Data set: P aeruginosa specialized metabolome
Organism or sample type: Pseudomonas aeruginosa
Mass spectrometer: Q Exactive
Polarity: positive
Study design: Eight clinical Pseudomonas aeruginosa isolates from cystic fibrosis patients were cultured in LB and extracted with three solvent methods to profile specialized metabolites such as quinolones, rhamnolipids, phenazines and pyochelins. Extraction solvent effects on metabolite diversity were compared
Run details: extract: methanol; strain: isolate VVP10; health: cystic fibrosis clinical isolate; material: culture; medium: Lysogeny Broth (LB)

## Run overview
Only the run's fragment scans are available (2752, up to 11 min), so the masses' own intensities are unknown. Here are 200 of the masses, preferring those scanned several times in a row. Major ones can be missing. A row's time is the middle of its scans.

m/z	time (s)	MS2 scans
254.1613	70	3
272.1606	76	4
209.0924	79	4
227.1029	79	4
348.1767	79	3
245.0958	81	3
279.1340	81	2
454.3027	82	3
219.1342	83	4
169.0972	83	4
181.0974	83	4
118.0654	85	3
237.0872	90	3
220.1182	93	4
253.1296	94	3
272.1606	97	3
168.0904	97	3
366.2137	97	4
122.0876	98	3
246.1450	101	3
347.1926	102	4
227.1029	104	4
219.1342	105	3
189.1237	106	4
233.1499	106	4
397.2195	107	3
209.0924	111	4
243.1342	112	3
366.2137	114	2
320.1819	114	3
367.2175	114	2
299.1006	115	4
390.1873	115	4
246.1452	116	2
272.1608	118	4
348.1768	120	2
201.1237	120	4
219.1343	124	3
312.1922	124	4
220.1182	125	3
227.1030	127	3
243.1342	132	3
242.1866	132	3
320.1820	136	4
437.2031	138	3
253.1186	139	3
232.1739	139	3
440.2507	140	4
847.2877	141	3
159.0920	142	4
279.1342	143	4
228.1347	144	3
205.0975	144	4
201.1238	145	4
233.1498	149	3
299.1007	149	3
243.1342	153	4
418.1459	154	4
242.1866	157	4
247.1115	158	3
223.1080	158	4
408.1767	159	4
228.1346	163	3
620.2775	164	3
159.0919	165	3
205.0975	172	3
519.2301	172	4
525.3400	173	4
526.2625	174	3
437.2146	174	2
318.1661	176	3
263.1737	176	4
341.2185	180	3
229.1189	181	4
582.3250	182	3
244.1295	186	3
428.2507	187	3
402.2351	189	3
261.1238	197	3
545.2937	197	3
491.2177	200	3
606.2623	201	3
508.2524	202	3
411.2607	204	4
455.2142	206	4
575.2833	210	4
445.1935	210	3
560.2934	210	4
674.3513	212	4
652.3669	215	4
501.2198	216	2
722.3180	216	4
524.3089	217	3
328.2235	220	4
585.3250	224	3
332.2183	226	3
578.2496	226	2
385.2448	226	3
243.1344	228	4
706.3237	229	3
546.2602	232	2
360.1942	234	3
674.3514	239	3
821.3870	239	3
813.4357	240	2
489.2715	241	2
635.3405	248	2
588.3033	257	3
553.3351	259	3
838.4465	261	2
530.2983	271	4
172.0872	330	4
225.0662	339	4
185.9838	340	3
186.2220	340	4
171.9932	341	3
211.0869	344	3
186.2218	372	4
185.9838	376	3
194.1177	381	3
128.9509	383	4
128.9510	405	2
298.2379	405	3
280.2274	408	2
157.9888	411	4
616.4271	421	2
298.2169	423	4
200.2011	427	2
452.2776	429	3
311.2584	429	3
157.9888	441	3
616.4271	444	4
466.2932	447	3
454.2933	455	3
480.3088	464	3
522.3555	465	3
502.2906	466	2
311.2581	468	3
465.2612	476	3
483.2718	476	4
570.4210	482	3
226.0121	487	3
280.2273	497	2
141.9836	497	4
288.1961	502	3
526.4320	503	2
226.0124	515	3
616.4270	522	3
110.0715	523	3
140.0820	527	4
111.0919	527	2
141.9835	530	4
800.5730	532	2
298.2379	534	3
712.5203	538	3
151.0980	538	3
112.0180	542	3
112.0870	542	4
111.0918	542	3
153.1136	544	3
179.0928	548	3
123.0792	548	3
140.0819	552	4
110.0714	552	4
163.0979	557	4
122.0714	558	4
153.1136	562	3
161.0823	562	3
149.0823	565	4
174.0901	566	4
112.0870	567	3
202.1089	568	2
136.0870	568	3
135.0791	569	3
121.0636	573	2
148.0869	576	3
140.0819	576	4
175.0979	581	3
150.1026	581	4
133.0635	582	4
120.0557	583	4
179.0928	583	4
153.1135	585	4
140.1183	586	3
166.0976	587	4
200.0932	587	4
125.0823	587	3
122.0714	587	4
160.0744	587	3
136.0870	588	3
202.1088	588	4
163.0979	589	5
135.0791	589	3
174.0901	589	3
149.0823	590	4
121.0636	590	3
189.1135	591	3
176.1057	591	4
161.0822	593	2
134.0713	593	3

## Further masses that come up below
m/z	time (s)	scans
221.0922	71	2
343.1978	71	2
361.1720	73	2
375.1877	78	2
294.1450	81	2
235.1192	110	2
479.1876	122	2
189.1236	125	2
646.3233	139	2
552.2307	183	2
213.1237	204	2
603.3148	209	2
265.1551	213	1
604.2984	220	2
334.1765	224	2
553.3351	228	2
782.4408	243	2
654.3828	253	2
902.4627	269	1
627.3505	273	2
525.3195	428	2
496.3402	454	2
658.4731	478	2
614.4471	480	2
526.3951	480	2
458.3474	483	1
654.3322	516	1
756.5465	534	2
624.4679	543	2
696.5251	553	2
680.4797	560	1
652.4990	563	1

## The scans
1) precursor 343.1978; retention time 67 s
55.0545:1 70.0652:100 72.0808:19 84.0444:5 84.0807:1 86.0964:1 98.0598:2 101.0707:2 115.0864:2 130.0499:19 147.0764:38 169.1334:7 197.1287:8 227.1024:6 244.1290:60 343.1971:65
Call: Likely Val-Pro-Gln, CC(C)C(N)C(=O)N1CCCC1C(=O)NC(CCC(N)=O)C(=O)O or a close isomer (C15H26N4O5, [M+H]+). Confidence 0.70. Likely class: Carboxylic acids and derivatives.
Annotated peaks:
  70.0652 C4H8N+
  72.0808 C4H10N+
  84.0444 C4H6NO+
  130.0499 C5H8NO3+
  147.0764 C5H11N2O3+
  169.1334 C9H17N2O+
  197.1287 C10H17N2O2+
  227.1024 C10H15N2O4+
  244.1290 C10H18N3O4+
  343.1971 C15H27N4O5+ precursor

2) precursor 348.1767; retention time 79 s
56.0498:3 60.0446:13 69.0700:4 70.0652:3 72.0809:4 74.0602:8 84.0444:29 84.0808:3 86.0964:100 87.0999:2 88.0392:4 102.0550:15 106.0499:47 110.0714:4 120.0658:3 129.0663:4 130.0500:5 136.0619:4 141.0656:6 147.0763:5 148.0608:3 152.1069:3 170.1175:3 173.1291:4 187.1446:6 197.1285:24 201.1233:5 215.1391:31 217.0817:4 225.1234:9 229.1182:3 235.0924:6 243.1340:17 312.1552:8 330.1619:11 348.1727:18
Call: [M+H]+ of C14H25N3O7; a weak lead is Glu-Leu-Ser, CC(C)CC(NC(=O)C(N)CCC(=O)O)C(=O)NC(CO)C(=O)O or something close to it. Confidence 0.51.
Candidates for C14H25N3O7 [M+H]+, with the chance of each:
  Glu-Leu-Ser, CC(C)CC(NC(=O)C(N)CCC(=O)O)C(=O)NC(CO)C(=O)O (5%)
  Leu-Glu-Ser, CC(C)CC(N)C(=O)NC(CCC(=O)O)C(=O)NC(CO)C(=O)O (4%)
  Ile-Glu-Ser, CCC(C)C(N)C(=O)NC(CCC(=O)O)C(=O)NC(CO)C(=O)O (4%)
  other (87%)
Annotated peaks:
  60.0446 C2H6NO+
  74.0602 C3H8NO+
  84.0444 C4H6NO+
  86.0964 C5H12N+
  88.0392 C3H6NO2+
  102.0550 C4H8NO2+
  106.0499 C3H8NO3+
  129.0663 C5H9N2O2+
  130.0500 C5H8NO3+
  141.0656 C6H9N2O2+
  147.0763 C5H11N2O3+
  173.1291 C8H17N2O2+
  187.1446 C9H19N2O2+
  197.1285 C10H17N2O2+
  201.1233 C9H17N2O3+
  215.1391 C10H19N2O3+
  225.1234 C11H17N2O3+
  235.0924 C8H15N2O6+
  243.1340 C11H19N2O4+
  312.1552 C14H22N3O5+
  348.1727 C14H26N3O7+ precursor

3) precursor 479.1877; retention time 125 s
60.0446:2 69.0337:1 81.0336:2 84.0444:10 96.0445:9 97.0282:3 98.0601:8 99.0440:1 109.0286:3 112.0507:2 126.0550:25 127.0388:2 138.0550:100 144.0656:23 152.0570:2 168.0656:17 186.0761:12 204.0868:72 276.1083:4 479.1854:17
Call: Likely (NAG)(NAM)-None, CC(=O)NC1C(OC2C(CO)OC(O)C(NC(C)=O)C2OC(C)C(=O)O)OC(CO)C(O)C1O or a close isomer (C19H32N2O13, [M+H-H2O]+). Confidence 0.82.
Candidates, with the chance of each:
  (NAG)(NAM)-None, CC(=O)NC1C(OC2C(CO)OC(O)C(NC(C)=O)C2OC(C)C(=O)O)OC(CO)C(O)C1O as [M+H-H2O]+ (48%)
  (NAG)(anNAM)-None, CC(=O)NC1C(OC2C3COC(O3)C(NC(C)=O)C2OC(C)C(=O)O)OC(CO)C(O)C1O as [M+H]+ (7%)
  beta-MurNAc-(1->4)-GlcpNAc, CC(=O)NC1C(O)OC(CO)C(OC2OC(CO)C(O)C(OC(C)C(=O)O)C2NC(C)=O)C1O as [M+H-H2O]+ (7%)
  CC(=O)NC1C(OC(=O)C(C)OC2C(O)C(CO)OC(O)C2NC(C)=O)OC(CO)C(O)C1O as [M+H-H2O]+ (3%)
  other (35%)
Annotated peaks:
  84.0444 C4H6NO+
  96.0445 C5H6NO+
  98.0601 C5H8NO+
  126.0550 C6H8NO2+
  138.0550 C7H8NO2+
  144.0656 C6H10NO3+
  168.0656 C8H10NO3+
  186.0761 C8H12NO4+
  204.0868 C8H14NO5+
  479.1854 C19H31N2O12+ precursor

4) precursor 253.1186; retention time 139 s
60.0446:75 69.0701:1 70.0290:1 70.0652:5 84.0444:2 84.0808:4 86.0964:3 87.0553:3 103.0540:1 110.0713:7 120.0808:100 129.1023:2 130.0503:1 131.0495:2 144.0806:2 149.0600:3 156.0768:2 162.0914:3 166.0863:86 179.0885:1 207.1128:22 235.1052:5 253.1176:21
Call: C12H16N2O4, seen as [M+H]+. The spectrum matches Ser-phe, NC(CO)C(=O)NC(Cc1ccccc1)C(=O)O (MSI level 2). No standard was run, so an isomer is possible.
Annotated peaks:
  60.0446 C2H6NO+
  69.0701 C5H9+
  70.0652 C4H8N+
  84.0444 C4H6NO+
  84.0808 C5H10N+
  86.0964 C5H12N+
  87.0553 C3H7N2O+
  120.0808 C8H10N+ phenylalanine immonium
  129.1023 C6H13N2O+
  131.0495 C9H7O+
  144.0806 C10H10N+
  149.0600 C9H9O2+ from *C(Cc1ccccc1)C(=O)O
  162.0914 C10H12NO+
  166.0863 C9H12NO2+ from *NC(Cc1ccccc1)C(=O)O
  207.1128 C11H15N2O2+
  253.1176 C12H17N2O4+ precursor

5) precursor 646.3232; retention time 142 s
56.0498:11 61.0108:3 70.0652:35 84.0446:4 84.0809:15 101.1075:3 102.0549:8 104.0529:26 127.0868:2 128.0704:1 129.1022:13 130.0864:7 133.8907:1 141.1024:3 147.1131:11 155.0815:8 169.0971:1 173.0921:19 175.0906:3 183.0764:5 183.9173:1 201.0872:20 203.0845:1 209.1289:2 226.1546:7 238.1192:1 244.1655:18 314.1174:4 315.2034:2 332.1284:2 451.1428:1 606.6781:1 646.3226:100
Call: Likely CSCCC(NC(=O)C(C)NC(=O)C(N)CCC(=O)O)C(=O)NC(C)C(=O)N1CCCC1C(=O)NC(CCCCN)C(=O)O or a close isomer (C27H47N7O9S, [M+H]+). Confidence 0.71.
Annotated peaks:
  56.0498 C3H6N+
  61.0108 C2H5S+
  70.0652 C4H8N+
  84.0446 C4H6NO+
  84.0809 C5H10N+
  101.1075 C5H13N2+
  102.0549 C4H8NO2+
  104.0529 C4H10NS+
  127.0868 C6H11N2O+
  129.1022 C6H13N2O+
  130.0864 C6H12NO2+
  141.1024 C7H13N2O+
  147.1131 C6H15N2O2+
  155.0815 C7H11N2O2+
  173.0921 C7H13N2O3+
  175.0906 C7H15N2OS+
  183.0764 C8H11N2O3+
  201.0872 C8H13N2O4+
  209.1289 C11H17N2O2+
  226.1546 C11H20N3O2+
  244.1655 C11H22N3O3+
  315.2034 C14H27N4O4+
  646.3226 C27H48N7O9S+ precursor

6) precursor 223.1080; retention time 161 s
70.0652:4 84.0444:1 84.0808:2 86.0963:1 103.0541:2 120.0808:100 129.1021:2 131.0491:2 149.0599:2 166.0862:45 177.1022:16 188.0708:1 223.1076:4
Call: Putatively Glycyl-L-phenylalanine (C11H14N2O3, [M+H]+): NCC(=O)NC(Cc1ccccc1)C(=O)O.
Annotated peaks:
  103.0541 C8H7+
  120.0808 C8H10N+ phenylalanine immonium
  131.0491 C9H7O+
  149.0599 C9H9O2+ from *C(Cc1ccccc1)C(=O)O
  166.0862 C9H12NO2+ from *NC(Cc1ccccc1)C(=O)O
  177.1022 C10H13N2O+
  223.1076 C11H15N2O3+ precursor

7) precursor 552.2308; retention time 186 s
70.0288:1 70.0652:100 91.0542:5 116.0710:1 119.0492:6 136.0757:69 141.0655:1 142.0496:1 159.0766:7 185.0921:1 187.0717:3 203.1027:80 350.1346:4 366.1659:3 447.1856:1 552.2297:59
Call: [M+H]+ of C24H33N5O10; a weak lead is CC(NC(=O)C(N)CC(=O)O)C(=O)NC(Cc1ccc(O)cc1)C(=O)N1CCCC1C(=O)NC(CO)C(=O)O or something close to it. Confidence 0.52.
Candidates for C24H33N5O10 [M+H]+, with the chance of each:
  CC(NC(=O)C(N)CC(=O)O)C(=O)NC(Cc1ccc(O)cc1)C(=O)N1CCCC1C(=O)NC(CO)C(=O)O (24%)
  NCC(=O)NC(CCC(=O)O)C(=O)NC(Cc1ccc(O)cc1)C(=O)N1CCCC1C(=O)NC(CO)C(=O)O (in silico) (3%)
  other (73%)
Annotated peaks:
  70.0652 C4H8N+
  91.0542 C7H7+
  119.0492 C8H7O+
  136.0757 C8H10NO+
  159.0766 C6H11N2O3+
  203.1027 C8H15N2O4+
  350.1346 C16H20N3O6+
  552.2297 C24H34N5O10+ precursor

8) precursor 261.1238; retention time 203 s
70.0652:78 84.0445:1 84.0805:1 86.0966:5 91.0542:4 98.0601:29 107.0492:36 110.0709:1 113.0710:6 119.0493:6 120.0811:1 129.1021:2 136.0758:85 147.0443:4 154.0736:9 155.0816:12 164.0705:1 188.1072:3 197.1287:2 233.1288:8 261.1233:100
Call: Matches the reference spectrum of cyclo(tyrosyl-prolyl). Formula C14H16N2O3, ion [M+H]+, structure c1(O)ccc(CC2N=C(O)C3CCCN3C2=O)cc1. No standard was run, so an isomer is possible.
Annotated peaks:
  70.0652 C4H8N+ pyrrolinium (proline/pyrrolidine immonium)
  98.0601 C5H8NO+
  107.0492 C7H7O+ hydroxybenzyl
  113.0710 C5H9N2O+
  119.0493 C8H7O+
  136.0758 C8H10NO+ tyrosine immonium
  147.0443 C9H7O2+
  154.0736 C7H10N2O2+•
  155.0816 C7H11N2O2+ from *C1N=C(O)C2CCCN2C1=O
  188.1072 C12H14NO+
  233.1288 C13H17N2O2+
  261.1233 C14H17N2O3+ precursor

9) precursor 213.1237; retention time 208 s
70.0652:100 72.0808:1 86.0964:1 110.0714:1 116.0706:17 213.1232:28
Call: Likely Pro-Pro, O=C(O)C1CCCN1C(=O)C1CCCN1 or a close isomer (C10H16N2O3, [M+H]+). Confidence 0.77.
Annotated peaks:
  70.0652 C4H8N+
  116.0706 C5H10NO2+
  213.1232 C10H17N2O3+ precursor

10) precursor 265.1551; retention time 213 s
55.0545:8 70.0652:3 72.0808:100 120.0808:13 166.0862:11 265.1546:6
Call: Likely Valylphenylalanine, CC(C)C(N)C(=O)NC(Cc1ccccc1)C(=O)O or a close isomer (C14H20N2O3, [M+H]+). Confidence 0.77.
Annotated peaks:
  55.0545 C4H7+
  72.0808 C4H10N+
  120.0808 C8H10N+
  166.0862 C9H12NO2+
  265.1546 C14H21N2O3+ precursor

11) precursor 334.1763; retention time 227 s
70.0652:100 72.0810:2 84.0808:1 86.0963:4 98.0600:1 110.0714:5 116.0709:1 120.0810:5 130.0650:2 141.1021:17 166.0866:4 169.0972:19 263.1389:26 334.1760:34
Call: Likely Ala-Pro-Phe, CC(N)C(=O)N1CCCC1C(=O)NC(Cc1ccccc1)C(=O)O or a close isomer (C17H23N3O4, [M+H]+). Confidence 0.75. Likely class: Polypeptides.
Annotated peaks:
  70.0652 C4H8N+
  86.0963 C5H12N+
  110.0714 C5H8N3+
  120.0810 C8H10N+
  141.1021 C7H13N2O+
  166.0866 C9H12NO2+
  169.0972 C8H13N2O2+
  263.1389 C14H19N2O3+
  334.1760 C17H24N3O4+ precursor

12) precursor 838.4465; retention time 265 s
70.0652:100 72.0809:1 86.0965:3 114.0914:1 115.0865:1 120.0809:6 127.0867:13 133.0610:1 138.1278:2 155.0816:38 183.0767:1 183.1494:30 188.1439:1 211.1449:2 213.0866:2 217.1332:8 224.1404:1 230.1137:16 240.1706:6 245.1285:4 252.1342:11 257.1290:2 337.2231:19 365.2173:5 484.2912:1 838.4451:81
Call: [M+H]+ of C41H59N9O10; a weak lead is CCC(C)C(NC(=O)C1CCCN1C(=O)CNC(=O)C1CCCN1C(=O)C(Cc1ccccc1)NC(=O)C1CCCN1)C(=O)N1CCCC1C(=O)NC(CC(N)=O)C(=O)O or something close to it. Confidence 0.51.
Candidates for C41H59N9O10 [M+H]+, with the chance of each:
  CCC(C)C(NC(=O)C1CCCN1C(=O)CNC(=O)C1CCCN1C(=O)C(Cc1ccccc1)NC(=O)C1CCCN1)C(=O)N1CCCC1C(=O)NC(CC(N)=O)C(=O)O (42%)
  CC(C)CC(NC(=O)C1CCCN1C(=O)CNC(=O)C1CCCN1C(=O)C(Cc1ccccc1)NC(=O)C1CCCN1)C(=O)N1CCCC1C(=O)NC(CC(N)=O)C(=O)O (in silico) (3%)
  other (55%)
Annotated peaks:
  70.0652 C4H8N+
  120.0809 C8H10N+
  127.0867 C6H11N2O+
  155.0816 C7H11N2O2+
  183.1494 C10H19N2O+
  217.1332 C13H17N2O+
  230.1137 C9H16N3O4+
  240.1706 C12H22N3O2+
  245.1285 C14H17N2O2+
  252.1342 C12H18N3O3+
  838.4451 C41H60N9O10+ precursor

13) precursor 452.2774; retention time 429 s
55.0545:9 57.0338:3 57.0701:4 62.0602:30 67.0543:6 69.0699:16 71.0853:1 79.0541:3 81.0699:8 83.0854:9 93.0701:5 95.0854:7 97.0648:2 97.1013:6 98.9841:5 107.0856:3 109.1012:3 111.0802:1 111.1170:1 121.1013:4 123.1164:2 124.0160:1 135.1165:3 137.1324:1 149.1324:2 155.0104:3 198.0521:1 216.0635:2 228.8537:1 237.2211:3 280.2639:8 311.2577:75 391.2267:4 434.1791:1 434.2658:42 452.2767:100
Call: LPE 16:1, C21H42NO7P, [M+H]+; lysophosphatidylethanolamine by its class-specific fragments. The chain is known only by its carbons and double bonds.
Annotated peaks:
  55.0545 C4H7+
  57.0338 C3H5O+
  57.0701 C4H9+
  62.0602 C2H8NO+
  67.0543 C5H7+
  69.0699 C5H9+
  79.0541 C6H7+
  81.0699 C6H9+
  83.0854 C6H11+
  93.0701 C7H9+
  95.0854 C7H11+
  97.1013 C7H13+
  98.9841 H4O4P+
  107.0856 C8H11+
  109.1012 C8H13+
  121.1013 C9H13+
  135.1165 C10H15+
  280.2639 C18H34NO+
  311.2577 C19H35O3+
  434.2658 C21H41NO6P+
  452.2767 C21H43NO7P+ precursor

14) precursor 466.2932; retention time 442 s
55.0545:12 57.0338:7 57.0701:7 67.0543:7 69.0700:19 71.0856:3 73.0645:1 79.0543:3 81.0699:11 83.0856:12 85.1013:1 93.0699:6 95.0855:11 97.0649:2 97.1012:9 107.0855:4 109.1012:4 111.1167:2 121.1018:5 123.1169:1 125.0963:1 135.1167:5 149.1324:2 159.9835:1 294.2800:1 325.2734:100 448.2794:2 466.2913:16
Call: [M+H]+ of LPE 17:1, C22H44NO7P (rule-based lipid annotation).
Annotated peaks:
  55.0545 C4H7+
  57.0338 C3H5O+
  57.0701 C4H9+
  67.0543 C5H7+
  69.0700 C5H9+
  81.0699 C6H9+
  83.0856 C6H11+
  93.0699 C7H9+
  95.0855 C7H11+
  97.1012 C7H13+
  107.0855 C8H11+
  109.1012 C8H13+
  121.1018 C9H13+
  135.1167 C10H15+
  325.2734 C20H37O3+
  466.2913 C22H45NO7P+ precursor

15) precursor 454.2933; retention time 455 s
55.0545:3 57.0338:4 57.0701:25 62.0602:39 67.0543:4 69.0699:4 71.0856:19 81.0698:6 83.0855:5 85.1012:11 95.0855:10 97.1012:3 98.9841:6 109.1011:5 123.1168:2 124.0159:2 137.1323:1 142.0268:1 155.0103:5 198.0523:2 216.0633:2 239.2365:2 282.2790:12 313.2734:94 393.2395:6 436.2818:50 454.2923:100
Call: [M+H]+ of LPE 16:0, C21H44NO7P (rule-based lipid annotation). Branching and the place of the chain on the backbone are not determined.
Annotated peaks:
  57.0338 C3H5O+
  57.0701 C4H9+
  62.0602 C2H8NO+
  67.0543 C5H7+
  69.0699 C5H9+
  71.0856 C5H11+
  81.0698 C6H9+
  83.0855 C6H11+
  85.1012 C6H13+
  95.0855 C7H11+
  98.9841 H4O4P+
  109.1011 C8H13+
  155.0103 C3H8O5P+
  282.2790 C18H36NO+
  313.2734 C19H37O3+
  393.2395 C19H38O6P+
  436.2818 C21H43NO6P+
  454.2923 C21H45NO7P+ precursor

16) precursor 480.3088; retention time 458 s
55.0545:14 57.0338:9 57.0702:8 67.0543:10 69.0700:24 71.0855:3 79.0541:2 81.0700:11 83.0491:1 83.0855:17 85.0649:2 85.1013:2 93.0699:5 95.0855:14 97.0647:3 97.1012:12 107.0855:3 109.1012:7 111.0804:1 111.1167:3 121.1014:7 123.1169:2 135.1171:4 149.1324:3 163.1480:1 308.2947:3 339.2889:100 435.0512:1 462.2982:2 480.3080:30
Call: lysophosphatidylethanolamine; LPE 18:1; C23H46NO7P; [M+H]+.
Annotated peaks:
  55.0545 C4H7+
  57.0338 C3H5O+
  57.0702 C4H9+
  67.0543 C5H7+
  69.0700 C5H9+
  81.0700 C6H9+
  83.0855 C6H11+
  93.0699 C7H9+
  95.0855 C7H11+
  97.1012 C7H13+
  109.1012 C8H13+
  121.1014 C9H13+
  339.2889 C21H39O3+
  480.3080 C23H47NO7P+ precursor

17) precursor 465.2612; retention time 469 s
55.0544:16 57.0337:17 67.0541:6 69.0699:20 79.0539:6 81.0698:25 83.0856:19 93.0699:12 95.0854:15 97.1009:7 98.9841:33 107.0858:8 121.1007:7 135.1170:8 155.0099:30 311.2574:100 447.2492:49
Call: Tentatively the lipid LPG 16:1 (C22H43O9P, [M+H-H2O]+). Confidence 0.58.
Annotated peaks:
  55.0544 C4H7+
  57.0337 C3H5O+
  67.0541 C5H7+
  69.0699 C5H9+
  79.0539 C6H7+
  81.0698 C6H9+
  83.0856 C6H11+
  93.0699 C7H9+
  95.0854 C7H11+
  97.1009 C7H13+
  98.9841 H4O4P+
  107.0858 C8H11+
  121.1007 C9H13+
  135.1170 C10H15+
  155.0099 C3H8O5P+
  311.2574 C19H35O3+
  447.2492 C22H40O7P+

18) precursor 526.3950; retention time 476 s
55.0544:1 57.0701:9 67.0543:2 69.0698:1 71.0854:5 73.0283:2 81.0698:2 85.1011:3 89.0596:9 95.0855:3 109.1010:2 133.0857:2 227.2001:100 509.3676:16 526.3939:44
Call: Likely CCCCCCCCCCCC(=O)OCCOCCOCCOCCOCCOCCOCCO or a close isomer (C26H52O9, [M+NH4]+). Confidence 0.75.
Annotated peaks:
  57.0701 C4H9+
  71.0854 C5H11+
  89.0596 C4H9O2+
  227.2001 C14H27O2+
  509.3676 C26H53O9+
  526.3939 C26H56NO9+ precursor

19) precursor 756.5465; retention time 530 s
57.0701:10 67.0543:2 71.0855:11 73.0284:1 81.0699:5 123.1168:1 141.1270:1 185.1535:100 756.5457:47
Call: Likely CCCCCCCCC(=O)OCCOCCOCCOCCOCCOCCOCCOCCOCCOCCOC(=O)CCCCCCCC (C38H74O13, [M+NH4]+). Confidence 0.72.
Candidates for C38H74O13 [M+NH4]+, with the chance of each:
  CCCCCCCCC(=O)OCCOCCOCCOCCOCCOCCOCCOCCOCCOCCOC(=O)CCCCCCCC (72%)
  other (28%)
Annotated peaks:
  57.0701 C4H9+ from *CCCC
  71.0855 C5H11+ from *CCCCC
  81.0699 C6H9+
  185.1535 C11H21O2+ from *CCOC(=O)CCCCCCCC
  756.5457 C38H78NO13+ precursor

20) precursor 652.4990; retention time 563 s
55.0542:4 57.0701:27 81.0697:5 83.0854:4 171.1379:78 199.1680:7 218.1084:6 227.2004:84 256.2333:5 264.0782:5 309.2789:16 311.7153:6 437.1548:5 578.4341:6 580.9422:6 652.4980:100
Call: [M+NH4]+ of C34H66O10; a weak lead is CCCCCCCCCCCC(=O)OCCOCCOCCOCCOCCOCCOCCOC(=O)CCCCCCC or something close to it. Confidence 0.52. Likely class: Fatty Acyls.
Annotated peaks:
  55.0542 C4H7+
  57.0701 C4H9+
  81.0697 C6H9+
  83.0854 C6H11+
  171.1379 C10H19O2+
  227.2004 C14H27O2+
  309.2789 C20H37O2+
  652.4980 C34H70NO10+ precursor

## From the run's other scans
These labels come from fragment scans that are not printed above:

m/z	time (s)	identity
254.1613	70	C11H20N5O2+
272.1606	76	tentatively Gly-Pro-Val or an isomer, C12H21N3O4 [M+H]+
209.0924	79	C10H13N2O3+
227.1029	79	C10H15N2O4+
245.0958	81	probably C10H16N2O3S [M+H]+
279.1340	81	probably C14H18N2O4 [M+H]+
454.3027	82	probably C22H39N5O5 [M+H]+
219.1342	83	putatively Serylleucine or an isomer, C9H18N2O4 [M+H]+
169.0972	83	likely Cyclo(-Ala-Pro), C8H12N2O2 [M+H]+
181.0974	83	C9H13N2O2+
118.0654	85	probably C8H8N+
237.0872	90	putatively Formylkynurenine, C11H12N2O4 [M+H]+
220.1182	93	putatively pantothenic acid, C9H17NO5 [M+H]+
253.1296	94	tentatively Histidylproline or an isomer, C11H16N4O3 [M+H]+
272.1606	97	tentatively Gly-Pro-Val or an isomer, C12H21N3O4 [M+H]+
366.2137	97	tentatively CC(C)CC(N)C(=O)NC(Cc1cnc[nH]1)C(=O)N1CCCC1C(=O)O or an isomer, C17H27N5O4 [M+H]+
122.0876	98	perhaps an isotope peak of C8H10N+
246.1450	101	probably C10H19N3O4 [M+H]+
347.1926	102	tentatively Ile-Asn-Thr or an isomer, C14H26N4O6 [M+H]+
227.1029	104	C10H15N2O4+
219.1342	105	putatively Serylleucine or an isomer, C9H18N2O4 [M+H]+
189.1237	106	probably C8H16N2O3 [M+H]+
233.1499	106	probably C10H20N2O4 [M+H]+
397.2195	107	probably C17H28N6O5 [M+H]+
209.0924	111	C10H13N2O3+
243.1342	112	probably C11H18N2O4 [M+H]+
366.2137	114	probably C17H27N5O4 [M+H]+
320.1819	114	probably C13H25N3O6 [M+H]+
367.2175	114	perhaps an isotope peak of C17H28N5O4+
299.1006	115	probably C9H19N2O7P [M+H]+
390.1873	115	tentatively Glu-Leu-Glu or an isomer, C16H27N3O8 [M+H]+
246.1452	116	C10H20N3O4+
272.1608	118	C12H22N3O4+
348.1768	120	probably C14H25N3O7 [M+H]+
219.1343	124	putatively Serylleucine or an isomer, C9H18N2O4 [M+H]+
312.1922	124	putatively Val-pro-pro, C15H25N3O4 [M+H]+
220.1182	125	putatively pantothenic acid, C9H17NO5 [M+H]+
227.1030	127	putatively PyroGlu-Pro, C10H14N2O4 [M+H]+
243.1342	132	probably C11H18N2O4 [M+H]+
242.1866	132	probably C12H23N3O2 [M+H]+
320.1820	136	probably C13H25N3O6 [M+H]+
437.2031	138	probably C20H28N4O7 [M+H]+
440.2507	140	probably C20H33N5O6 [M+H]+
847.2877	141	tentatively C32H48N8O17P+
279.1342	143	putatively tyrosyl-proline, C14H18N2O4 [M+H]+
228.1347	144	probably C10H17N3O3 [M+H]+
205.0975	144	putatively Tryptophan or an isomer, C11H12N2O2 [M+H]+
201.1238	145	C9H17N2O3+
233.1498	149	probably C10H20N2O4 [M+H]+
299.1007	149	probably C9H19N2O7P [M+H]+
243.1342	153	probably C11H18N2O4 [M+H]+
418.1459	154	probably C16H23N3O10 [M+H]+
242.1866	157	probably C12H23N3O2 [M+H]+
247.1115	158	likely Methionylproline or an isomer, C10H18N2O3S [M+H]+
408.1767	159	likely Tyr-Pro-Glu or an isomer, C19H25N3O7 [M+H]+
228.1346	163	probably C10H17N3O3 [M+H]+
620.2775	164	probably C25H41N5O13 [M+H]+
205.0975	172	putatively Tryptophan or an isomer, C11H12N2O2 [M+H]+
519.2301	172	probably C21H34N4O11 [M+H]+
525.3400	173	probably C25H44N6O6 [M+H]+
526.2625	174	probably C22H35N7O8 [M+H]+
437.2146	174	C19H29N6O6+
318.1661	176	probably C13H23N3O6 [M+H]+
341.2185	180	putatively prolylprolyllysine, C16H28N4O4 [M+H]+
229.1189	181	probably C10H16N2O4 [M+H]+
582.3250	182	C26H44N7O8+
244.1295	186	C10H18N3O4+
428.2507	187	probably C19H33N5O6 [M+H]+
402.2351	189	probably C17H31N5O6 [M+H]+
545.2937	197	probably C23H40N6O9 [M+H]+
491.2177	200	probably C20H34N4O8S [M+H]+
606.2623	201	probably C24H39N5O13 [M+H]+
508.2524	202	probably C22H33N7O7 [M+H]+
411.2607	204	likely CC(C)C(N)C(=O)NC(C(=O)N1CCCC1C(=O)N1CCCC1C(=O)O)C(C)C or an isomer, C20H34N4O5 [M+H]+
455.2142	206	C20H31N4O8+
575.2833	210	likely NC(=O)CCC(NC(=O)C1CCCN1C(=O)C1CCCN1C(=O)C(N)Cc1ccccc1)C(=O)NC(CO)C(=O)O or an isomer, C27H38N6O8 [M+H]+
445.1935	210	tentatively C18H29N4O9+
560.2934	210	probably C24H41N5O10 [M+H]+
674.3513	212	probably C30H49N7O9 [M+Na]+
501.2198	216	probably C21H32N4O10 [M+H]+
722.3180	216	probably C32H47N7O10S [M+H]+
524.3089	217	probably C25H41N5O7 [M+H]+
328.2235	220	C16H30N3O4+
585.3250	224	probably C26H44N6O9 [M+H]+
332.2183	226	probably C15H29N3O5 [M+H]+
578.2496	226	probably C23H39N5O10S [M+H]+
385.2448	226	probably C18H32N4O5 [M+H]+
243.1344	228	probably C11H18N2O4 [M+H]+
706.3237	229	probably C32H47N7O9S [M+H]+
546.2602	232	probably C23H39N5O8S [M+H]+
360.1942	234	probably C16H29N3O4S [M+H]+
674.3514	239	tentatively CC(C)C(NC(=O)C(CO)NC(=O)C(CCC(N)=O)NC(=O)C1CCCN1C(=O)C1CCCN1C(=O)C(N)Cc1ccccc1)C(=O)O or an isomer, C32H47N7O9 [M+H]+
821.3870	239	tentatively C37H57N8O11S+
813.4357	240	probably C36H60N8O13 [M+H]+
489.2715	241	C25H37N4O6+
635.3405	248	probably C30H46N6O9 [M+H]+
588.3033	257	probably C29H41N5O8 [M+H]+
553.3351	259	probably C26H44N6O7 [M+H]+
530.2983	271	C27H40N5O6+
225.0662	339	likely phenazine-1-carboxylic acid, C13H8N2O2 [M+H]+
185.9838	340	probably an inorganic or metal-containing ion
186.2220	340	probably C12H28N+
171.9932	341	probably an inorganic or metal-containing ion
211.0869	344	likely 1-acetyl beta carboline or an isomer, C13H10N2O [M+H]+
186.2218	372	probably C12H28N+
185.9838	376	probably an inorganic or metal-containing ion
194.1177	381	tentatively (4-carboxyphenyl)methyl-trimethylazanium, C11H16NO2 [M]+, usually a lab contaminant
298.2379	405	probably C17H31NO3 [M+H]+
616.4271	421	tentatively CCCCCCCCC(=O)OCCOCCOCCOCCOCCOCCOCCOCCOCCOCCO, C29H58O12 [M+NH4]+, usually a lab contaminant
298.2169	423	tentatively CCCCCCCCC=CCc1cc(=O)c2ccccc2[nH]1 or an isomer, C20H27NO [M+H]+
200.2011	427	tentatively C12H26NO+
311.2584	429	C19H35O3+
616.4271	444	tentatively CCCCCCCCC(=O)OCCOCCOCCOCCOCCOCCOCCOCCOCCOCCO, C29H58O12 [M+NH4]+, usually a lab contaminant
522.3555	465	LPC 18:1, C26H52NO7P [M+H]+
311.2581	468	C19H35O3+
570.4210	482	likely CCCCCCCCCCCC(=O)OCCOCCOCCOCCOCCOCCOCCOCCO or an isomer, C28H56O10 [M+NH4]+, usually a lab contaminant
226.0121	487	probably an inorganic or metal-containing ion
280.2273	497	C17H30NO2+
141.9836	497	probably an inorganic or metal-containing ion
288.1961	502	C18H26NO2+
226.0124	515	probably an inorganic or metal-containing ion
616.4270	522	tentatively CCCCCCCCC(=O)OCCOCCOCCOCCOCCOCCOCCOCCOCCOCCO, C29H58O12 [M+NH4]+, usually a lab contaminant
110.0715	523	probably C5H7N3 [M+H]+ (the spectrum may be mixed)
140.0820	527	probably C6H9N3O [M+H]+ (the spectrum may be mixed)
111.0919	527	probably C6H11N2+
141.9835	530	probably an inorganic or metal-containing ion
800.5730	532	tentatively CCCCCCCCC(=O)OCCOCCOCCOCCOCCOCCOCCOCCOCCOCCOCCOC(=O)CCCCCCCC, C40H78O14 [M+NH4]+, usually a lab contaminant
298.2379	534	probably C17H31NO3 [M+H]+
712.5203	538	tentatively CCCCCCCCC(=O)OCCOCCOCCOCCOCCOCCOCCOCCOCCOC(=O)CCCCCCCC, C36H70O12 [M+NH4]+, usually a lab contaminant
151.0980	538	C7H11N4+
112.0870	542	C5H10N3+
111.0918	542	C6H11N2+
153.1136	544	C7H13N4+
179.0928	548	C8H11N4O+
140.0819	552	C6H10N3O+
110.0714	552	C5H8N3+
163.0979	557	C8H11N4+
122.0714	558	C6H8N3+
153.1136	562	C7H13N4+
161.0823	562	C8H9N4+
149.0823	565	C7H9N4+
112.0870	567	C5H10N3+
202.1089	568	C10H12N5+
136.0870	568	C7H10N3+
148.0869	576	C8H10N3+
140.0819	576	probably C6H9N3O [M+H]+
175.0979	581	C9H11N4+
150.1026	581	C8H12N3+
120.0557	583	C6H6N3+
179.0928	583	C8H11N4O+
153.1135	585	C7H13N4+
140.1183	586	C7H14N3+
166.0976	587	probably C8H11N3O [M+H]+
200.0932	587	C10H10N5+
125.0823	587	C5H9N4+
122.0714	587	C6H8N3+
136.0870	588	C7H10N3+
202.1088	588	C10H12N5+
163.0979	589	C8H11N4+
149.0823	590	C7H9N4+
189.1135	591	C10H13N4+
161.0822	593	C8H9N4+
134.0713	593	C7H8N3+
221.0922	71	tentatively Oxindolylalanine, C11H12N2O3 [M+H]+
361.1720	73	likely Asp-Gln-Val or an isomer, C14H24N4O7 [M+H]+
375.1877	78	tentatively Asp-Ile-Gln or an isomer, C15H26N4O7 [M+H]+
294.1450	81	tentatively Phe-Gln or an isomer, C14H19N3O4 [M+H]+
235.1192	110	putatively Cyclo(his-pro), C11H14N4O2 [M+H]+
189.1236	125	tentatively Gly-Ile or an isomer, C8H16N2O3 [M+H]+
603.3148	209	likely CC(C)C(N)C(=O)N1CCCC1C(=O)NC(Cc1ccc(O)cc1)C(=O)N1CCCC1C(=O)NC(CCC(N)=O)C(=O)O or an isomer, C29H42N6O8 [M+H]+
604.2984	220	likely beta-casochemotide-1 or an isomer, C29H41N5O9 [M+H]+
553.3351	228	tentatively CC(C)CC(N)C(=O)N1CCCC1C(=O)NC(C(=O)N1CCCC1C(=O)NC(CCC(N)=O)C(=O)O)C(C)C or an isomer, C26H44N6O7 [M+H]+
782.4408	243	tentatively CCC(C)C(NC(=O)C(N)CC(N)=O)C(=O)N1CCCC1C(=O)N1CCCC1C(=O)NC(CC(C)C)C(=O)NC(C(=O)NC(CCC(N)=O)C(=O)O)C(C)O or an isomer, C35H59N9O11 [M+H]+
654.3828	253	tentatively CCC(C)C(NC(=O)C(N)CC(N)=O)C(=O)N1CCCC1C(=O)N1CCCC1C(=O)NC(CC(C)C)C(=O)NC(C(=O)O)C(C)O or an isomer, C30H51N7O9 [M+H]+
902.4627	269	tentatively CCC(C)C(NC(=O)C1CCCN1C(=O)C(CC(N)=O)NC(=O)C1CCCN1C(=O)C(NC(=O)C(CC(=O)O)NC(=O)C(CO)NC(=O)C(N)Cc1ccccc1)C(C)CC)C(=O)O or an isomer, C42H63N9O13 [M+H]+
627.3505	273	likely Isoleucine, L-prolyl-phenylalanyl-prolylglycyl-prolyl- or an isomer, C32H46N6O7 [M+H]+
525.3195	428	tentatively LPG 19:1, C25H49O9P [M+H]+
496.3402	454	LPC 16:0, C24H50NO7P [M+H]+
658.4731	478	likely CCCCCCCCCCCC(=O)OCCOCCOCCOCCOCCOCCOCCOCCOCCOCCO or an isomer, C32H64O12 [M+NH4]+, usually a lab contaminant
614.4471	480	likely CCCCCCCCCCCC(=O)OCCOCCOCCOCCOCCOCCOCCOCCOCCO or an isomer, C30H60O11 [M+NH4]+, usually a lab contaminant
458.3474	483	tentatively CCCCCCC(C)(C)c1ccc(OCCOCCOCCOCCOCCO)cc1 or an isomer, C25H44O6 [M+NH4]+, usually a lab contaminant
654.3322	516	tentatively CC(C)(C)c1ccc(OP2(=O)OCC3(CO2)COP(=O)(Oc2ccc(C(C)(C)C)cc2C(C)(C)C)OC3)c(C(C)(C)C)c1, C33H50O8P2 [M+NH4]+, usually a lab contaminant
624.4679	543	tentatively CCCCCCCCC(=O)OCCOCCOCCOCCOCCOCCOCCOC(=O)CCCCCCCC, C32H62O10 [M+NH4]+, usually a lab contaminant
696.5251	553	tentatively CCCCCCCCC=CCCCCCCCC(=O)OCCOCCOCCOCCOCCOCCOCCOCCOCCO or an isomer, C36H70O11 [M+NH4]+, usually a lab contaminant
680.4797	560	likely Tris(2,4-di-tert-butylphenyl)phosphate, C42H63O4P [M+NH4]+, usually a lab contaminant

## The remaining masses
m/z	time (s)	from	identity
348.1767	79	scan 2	tentatively Glu-Leu-Ser or an isomer, C14H25N3O7 [M+H]+
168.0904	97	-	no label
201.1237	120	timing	probably [M+H-H2O]+ of the molecule that gives 219.1343 (putatively Serylleucine or an isomer)
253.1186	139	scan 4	putatively Ser-phe, C12H16N2O4 [M+H]+
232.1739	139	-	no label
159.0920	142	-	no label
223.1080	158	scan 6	putatively Glycyl-L-phenylalanine, C11H14N2O3 [M+H]+
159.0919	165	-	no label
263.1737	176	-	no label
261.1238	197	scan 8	putatively cyclo(tyrosyl-prolyl), C14H16N2O3 [M+H]+
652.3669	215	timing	probably [M+H]+ of the molecule that gives 674.3513 (C30H49N7O9)
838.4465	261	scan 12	tentatively CCC(C)C(NC(=O)C1CCCN1C(=O)CNC(=O)C1CCCN1C(=O)C(Cc1ccccc1)NC(=O)C1CCCN1)C(=O)N1CCCC1C(=O)NC(CC(N)=O)C(=O)O or an isomer, C41H59N9O10 [M+H]+
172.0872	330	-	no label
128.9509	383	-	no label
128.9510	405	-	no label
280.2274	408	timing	probably [M+H-H2O]+ of the molecule that gives 298.2379 (C17H31NO3)
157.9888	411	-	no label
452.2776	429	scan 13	LPE 16:1, C21H42NO7P [M+H]+
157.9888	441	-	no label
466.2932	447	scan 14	LPE 17:1, C22H44NO7P [M+H]+
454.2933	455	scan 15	LPE 16:0, C21H44NO7P [M+H]+
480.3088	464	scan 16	LPE 18:1, C23H46NO7P [M+H]+
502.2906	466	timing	probably [M+Na]+ of the molecule that gives 480.3088 (LPE 18:1)
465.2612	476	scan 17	tentatively LPG 16:1, C22H43O9P [M+H-H2O]+
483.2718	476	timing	probably [M+H]+ of the molecule that gives 465.2612 (tentatively LPG 16:1)
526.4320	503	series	probably an ethoxylated polymer, in a series 44.026 Da apart in neutral mass
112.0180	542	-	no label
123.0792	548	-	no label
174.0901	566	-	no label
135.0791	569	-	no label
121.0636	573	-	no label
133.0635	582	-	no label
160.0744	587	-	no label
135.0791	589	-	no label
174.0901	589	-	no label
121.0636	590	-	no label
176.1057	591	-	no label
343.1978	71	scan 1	likely Val-Pro-Gln or an isomer, C15H26N4O5 [M+H]+
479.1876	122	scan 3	likely (NAG)(NAM)-None or an isomer, C19H32N2O13 [M+H-H2O]+
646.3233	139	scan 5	likely CSCCC(NC(=O)C(C)NC(=O)C(N)CCC(=O)O)C(=O)NC(C)C(=O)N1CCCC1C(=O)NC(CCCCN)C(=O)O or an isomer, C27H47N7O9S [M+H]+
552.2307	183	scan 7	tentatively CC(NC(=O)C(N)CC(=O)O)C(=O)NC(Cc1ccc(O)cc1)C(=O)N1CCCC1C(=O)NC(CO)C(=O)O or an isomer, C24H33N5O10 [M+H]+
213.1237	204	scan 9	likely Pro-Pro or an isomer, C10H16N2O3 [M+H]+
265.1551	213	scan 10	likely Valylphenylalanine or an isomer, C14H20N2O3 [M+H]+
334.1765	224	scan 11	likely Ala-Pro-Phe or an isomer, C17H23N3O4 [M+H]+
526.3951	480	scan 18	likely CCCCCCCCCCCC(=O)OCCOCCOCCOCCOCCOCCOCCO or an isomer, C26H52O9 [M+NH4]+, usually a lab contaminant
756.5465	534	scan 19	likely CCCCCCCCC(=O)OCCOCCOCCOCCOCCOCCOCCOCCOCCOCCOC(=O)CCCCCCCC, C38H74O13 [M+NH4]+, usually a lab contaminant
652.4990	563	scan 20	tentatively CCCCCCCCCCCC(=O)OCCOCCOCCOCCOCCOCCOCCOC(=O)CCCCCCC or an isomer, C34H66O10 [M+NH4]+, usually a lab contaminant

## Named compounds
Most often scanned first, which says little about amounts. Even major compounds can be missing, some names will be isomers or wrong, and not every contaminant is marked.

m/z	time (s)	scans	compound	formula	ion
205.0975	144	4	putatively Tryptophan or an isomer	C11H12N2O2	[M+H]+
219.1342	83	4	putatively Serylleucine or an isomer	C9H18N2O4	[M+H]+
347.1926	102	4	tentatively Ile-Asn-Thr or an isomer	C14H26N4O6	[M+H]+
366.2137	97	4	tentatively CC(C)CC(N)C(=O)NC(Cc1cnc[nH]1)C(=O)N1CCCC1C(=O)O or an isomer	C17H27N5O4	[M+H]+
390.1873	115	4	tentatively Glu-Leu-Glu or an isomer	C16H27N3O8	[M+H]+
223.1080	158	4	putatively Glycyl-L-phenylalanine	C11H14N2O3	[M+H]+
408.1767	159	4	likely Tyr-Pro-Glu or an isomer	C19H25N3O7	[M+H]+
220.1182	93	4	putatively pantothenic acid	C9H17NO5	[M+H]+
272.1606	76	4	tentatively Gly-Pro-Val or an isomer	C12H21N3O4	[M+H]+
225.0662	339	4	likely phenazine-1-carboxylic acid	C13H8N2O2	[M+H]+
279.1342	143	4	putatively tyrosyl-proline	C14H18N2O4	[M+H]+
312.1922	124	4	putatively Val-pro-pro	C15H25N3O4	[M+H]+
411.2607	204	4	likely CC(C)C(N)C(=O)NC(C(=O)N1CCCC1C(=O)N1CCCC1C(=O)O)C(C)C or an isomer	C20H34N4O5	[M+H]+
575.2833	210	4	likely NC(=O)CCC(NC(=O)C1CCCN1C(=O)C1CCCN1C(=O)C(N)Cc1ccccc1)C(=O)NC(CO)C(=O)O or an isomer	C27H38N6O8	[M+H]+
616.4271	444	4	tentatively CCCCCCCCC(=O)OCCOCCOCCOCCOCCOCCOCCOCCOCCOCCO, usually a lab contaminant	C29H58O12	[M+NH4]+
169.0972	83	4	likely Cyclo(-Ala-Pro)	C8H12N2O2	[M+H]+
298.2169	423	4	tentatively CCCCCCCCC=CCc1cc(=O)c2ccccc2[nH]1 or an isomer	C20H27NO	[M+H]+
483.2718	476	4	tentatively LPG 16:1	C22H43O9P	probably [M+H]+
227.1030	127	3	putatively PyroGlu-Pro	C10H14N2O4	[M+H]+
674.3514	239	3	tentatively CC(C)C(NC(=O)C(CO)NC(=O)C(CCC(N)=O)NC(=O)C1CCCN1C(=O)C1CCCN1C(=O)C(N)Cc1ccccc1)C(=O)O or an isomer	C32H47N7O9	[M+H]+
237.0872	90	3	putatively Formylkynurenine	C11H12N2O4	[M+H]+
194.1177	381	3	tentatively (4-carboxyphenyl)methyl-trimethylazanium, usually a lab contaminant	C11H16NO2	[M]+
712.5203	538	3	tentatively CCCCCCCCC(=O)OCCOCCOCCOCCOCCOCCOCCOCCOCCOC(=O)CCCCCCCC, usually a lab contaminant	C36H70O12	[M+NH4]+
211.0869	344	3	likely 1-acetyl beta carboline or an isomer	C13H10N2O	[M+H]+
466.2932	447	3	LPE 17:1	C22H44NO7P	[M+H]+
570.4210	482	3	likely CCCCCCCCCCCC(=O)OCCOCCOCCOCCOCCOCCOCCOCCO or an isomer, usually a lab contaminant	C28H56O10	[M+NH4]+
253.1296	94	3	tentatively Histidylproline or an isomer	C11H16N4O3	[M+H]+
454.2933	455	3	LPE 16:0	C21H44NO7P	[M+H]+
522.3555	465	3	LPC 18:1	C26H52NO7P	[M+H]+
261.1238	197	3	putatively cyclo(tyrosyl-prolyl)	C14H16N2O3	[M+H]+
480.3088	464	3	LPE 18:1	C23H46NO7P	[M+H]+
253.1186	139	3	putatively Ser-phe	C12H16N2O4	[M+H]+
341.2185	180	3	putatively prolylprolyllysine	C16H28N4O4	[M+H]+
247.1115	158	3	likely Methionylproline or an isomer	C10H18N2O3S	[M+H]+
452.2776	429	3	LPE 16:1	C21H42NO7P	[M+H]+
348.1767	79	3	tentatively Glu-Leu-Ser or an isomer	C14H25N3O7	[M+H]+
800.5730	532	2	tentatively CCCCCCCCC(=O)OCCOCCOCCOCCOCCOCCOCCOCCOCCOCCOCCOC(=O)CCCCCCCC, usually a lab contaminant	C40H78O14	[M+NH4]+
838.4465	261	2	tentatively CCC(C)C(NC(=O)C1CCCN1C(=O)CNC(=O)C1CCCN1C(=O)C(Cc1ccccc1)NC(=O)C1CCCN1)C(=O)N1CCCC1C(=O)NC(CC(N)=O)C(=O)O or an isomer	C41H59N9O10	[M+H]+
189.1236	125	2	tentatively Gly-Ile or an isomer	C8H16N2O3	[M+H]+
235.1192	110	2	putatively Cyclo(his-pro)	C11H14N4O2	[M+H]+
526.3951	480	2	likely CCCCCCCCCCCC(=O)OCCOCCOCCOCCOCCOCCOCCO or an isomer, usually a lab contaminant	C26H52O9	[M+NH4]+
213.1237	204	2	likely Pro-Pro or an isomer	C10H16N2O3	[M+H]+
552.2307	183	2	tentatively CC(NC(=O)C(N)CC(=O)O)C(=O)NC(Cc1ccc(O)cc1)C(=O)N1CCCC1C(=O)NC(CO)C(=O)O or an isomer	C24H33N5O10	[M+H]+
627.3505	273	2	likely Isoleucine, L-prolyl-phenylalanyl-prolylglycyl-prolyl- or an isomer	C32H46N6O7	[M+H]+
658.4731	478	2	likely CCCCCCCCCCCC(=O)OCCOCCOCCOCCOCCOCCOCCOCCOCCOCCO or an isomer, usually a lab contaminant	C32H64O12	[M+NH4]+
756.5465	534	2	likely CCCCCCCCC(=O)OCCOCCOCCOCCOCCOCCOCCOCCOCCOCCOC(=O)CCCCCCCC, usually a lab contaminant	C38H74O13	[M+NH4]+
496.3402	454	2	LPC 16:0	C24H50NO7P	[M+H]+
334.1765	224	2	likely Ala-Pro-Phe or an isomer	C17H23N3O4	[M+H]+
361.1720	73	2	likely Asp-Gln-Val or an isomer	C14H24N4O7	[M+H]+
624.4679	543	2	tentatively CCCCCCCCC(=O)OCCOCCOCCOCCOCCOCCOCCOC(=O)CCCCCCCC, usually a lab contaminant	C32H62O10	[M+NH4]+
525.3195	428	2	tentatively LPG 19:1	C25H49O9P	[M+H]+
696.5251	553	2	tentatively CCCCCCCCC=CCCCCCCCC(=O)OCCOCCOCCOCCOCCOCCOCCOCCOCCO or an isomer, usually a lab contaminant	C36H70O11	[M+NH4]+
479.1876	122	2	likely (NAG)(NAM)-None or an isomer	C19H32N2O13	[M+H-H2O]+
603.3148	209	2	likely CC(C)C(N)C(=O)N1CCCC1C(=O)NC(Cc1ccc(O)cc1)C(=O)N1CCCC1C(=O)NC(CCC(N)=O)C(=O)O or an isomer	C29H42N6O8	[M+H]+
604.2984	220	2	likely beta-casochemotide-1 or an isomer	C29H41N5O9	[M+H]+
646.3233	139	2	likely CSCCC(NC(=O)C(C)NC(=O)C(N)CCC(=O)O)C(=O)NC(C)C(=O)N1CCCC1C(=O)NC(CCCCN)C(=O)O or an isomer	C27H47N7O9S	[M+H]+
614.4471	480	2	likely CCCCCCCCCCCC(=O)OCCOCCOCCOCCOCCOCCOCCOCCOCCO or an isomer, usually a lab contaminant	C30H60O11	[M+NH4]+
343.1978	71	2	likely Val-Pro-Gln or an isomer	C15H26N4O5	[M+H]+
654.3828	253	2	tentatively CCC(C)C(NC(=O)C(N)CC(N)=O)C(=O)N1CCCC1C(=O)N1CCCC1C(=O)NC(CC(C)C)C(=O)NC(C(=O)O)C(C)O or an isomer	C30H51N7O9	[M+H]+
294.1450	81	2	tentatively Phe-Gln or an isomer	C14H19N3O4	[M+H]+
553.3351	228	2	tentatively CC(C)CC(N)C(=O)N1CCCC1C(=O)NC(C(=O)N1CCCC1C(=O)NC(CCC(N)=O)C(=O)O)C(C)C or an isomer	C26H44N6O7	[M+H]+
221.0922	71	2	tentatively Oxindolylalanine	C11H12N2O3	[M+H]+
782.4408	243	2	tentatively CCC(C)C(NC(=O)C(N)CC(N)=O)C(=O)N1CCCC1C(=O)N1CCCC1C(=O)NC(CC(C)C)C(=O)NC(C(=O)NC(CCC(N)=O)C(=O)O)C(C)O or an isomer	C35H59N9O11	[M+H]+
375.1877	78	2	tentatively Asp-Ile-Gln or an isomer	C15H26N4O7	[M+H]+
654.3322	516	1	tentatively CC(C)(C)c1ccc(OP2(=O)OCC3(CO2)COP(=O)(Oc2ccc(C(C)(C)C)cc2C(C)(C)C)OC3)c(C(C)(C)C)c1, usually a lab contaminant	C33H50O8P2	[M+NH4]+
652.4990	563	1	tentatively CCCCCCCCCCCC(=O)OCCOCCOCCOCCOCCOCCOCCOC(=O)CCCCCCC or an isomer, usually a lab contaminant	C34H66O10	[M+NH4]+
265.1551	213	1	likely Valylphenylalanine or an isomer	C14H20N2O3	[M+H]+
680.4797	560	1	likely Tris(2,4-di-tert-butylphenyl)phosphate, usually a lab contaminant	C42H63O4P	[M+NH4]+
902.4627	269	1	tentatively CCC(C)C(NC(=O)C1CCCN1C(=O)C(CC(N)=O)NC(=O)C1CCCN1C(=O)C(NC(=O)C(CC(=O)O)NC(=O)C(CO)NC(=O)C(N)Cc1ccccc1)C(C)CC)C(=O)O or an isomer	C42H63N9O13	[M+H]+
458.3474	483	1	tentatively CCCCCCC(C)(C)c1ccc(OCCOCCOCCOCCOCCO)cc1 or an isomer, usually a lab contaminant	C25H44O6	[M+NH4]+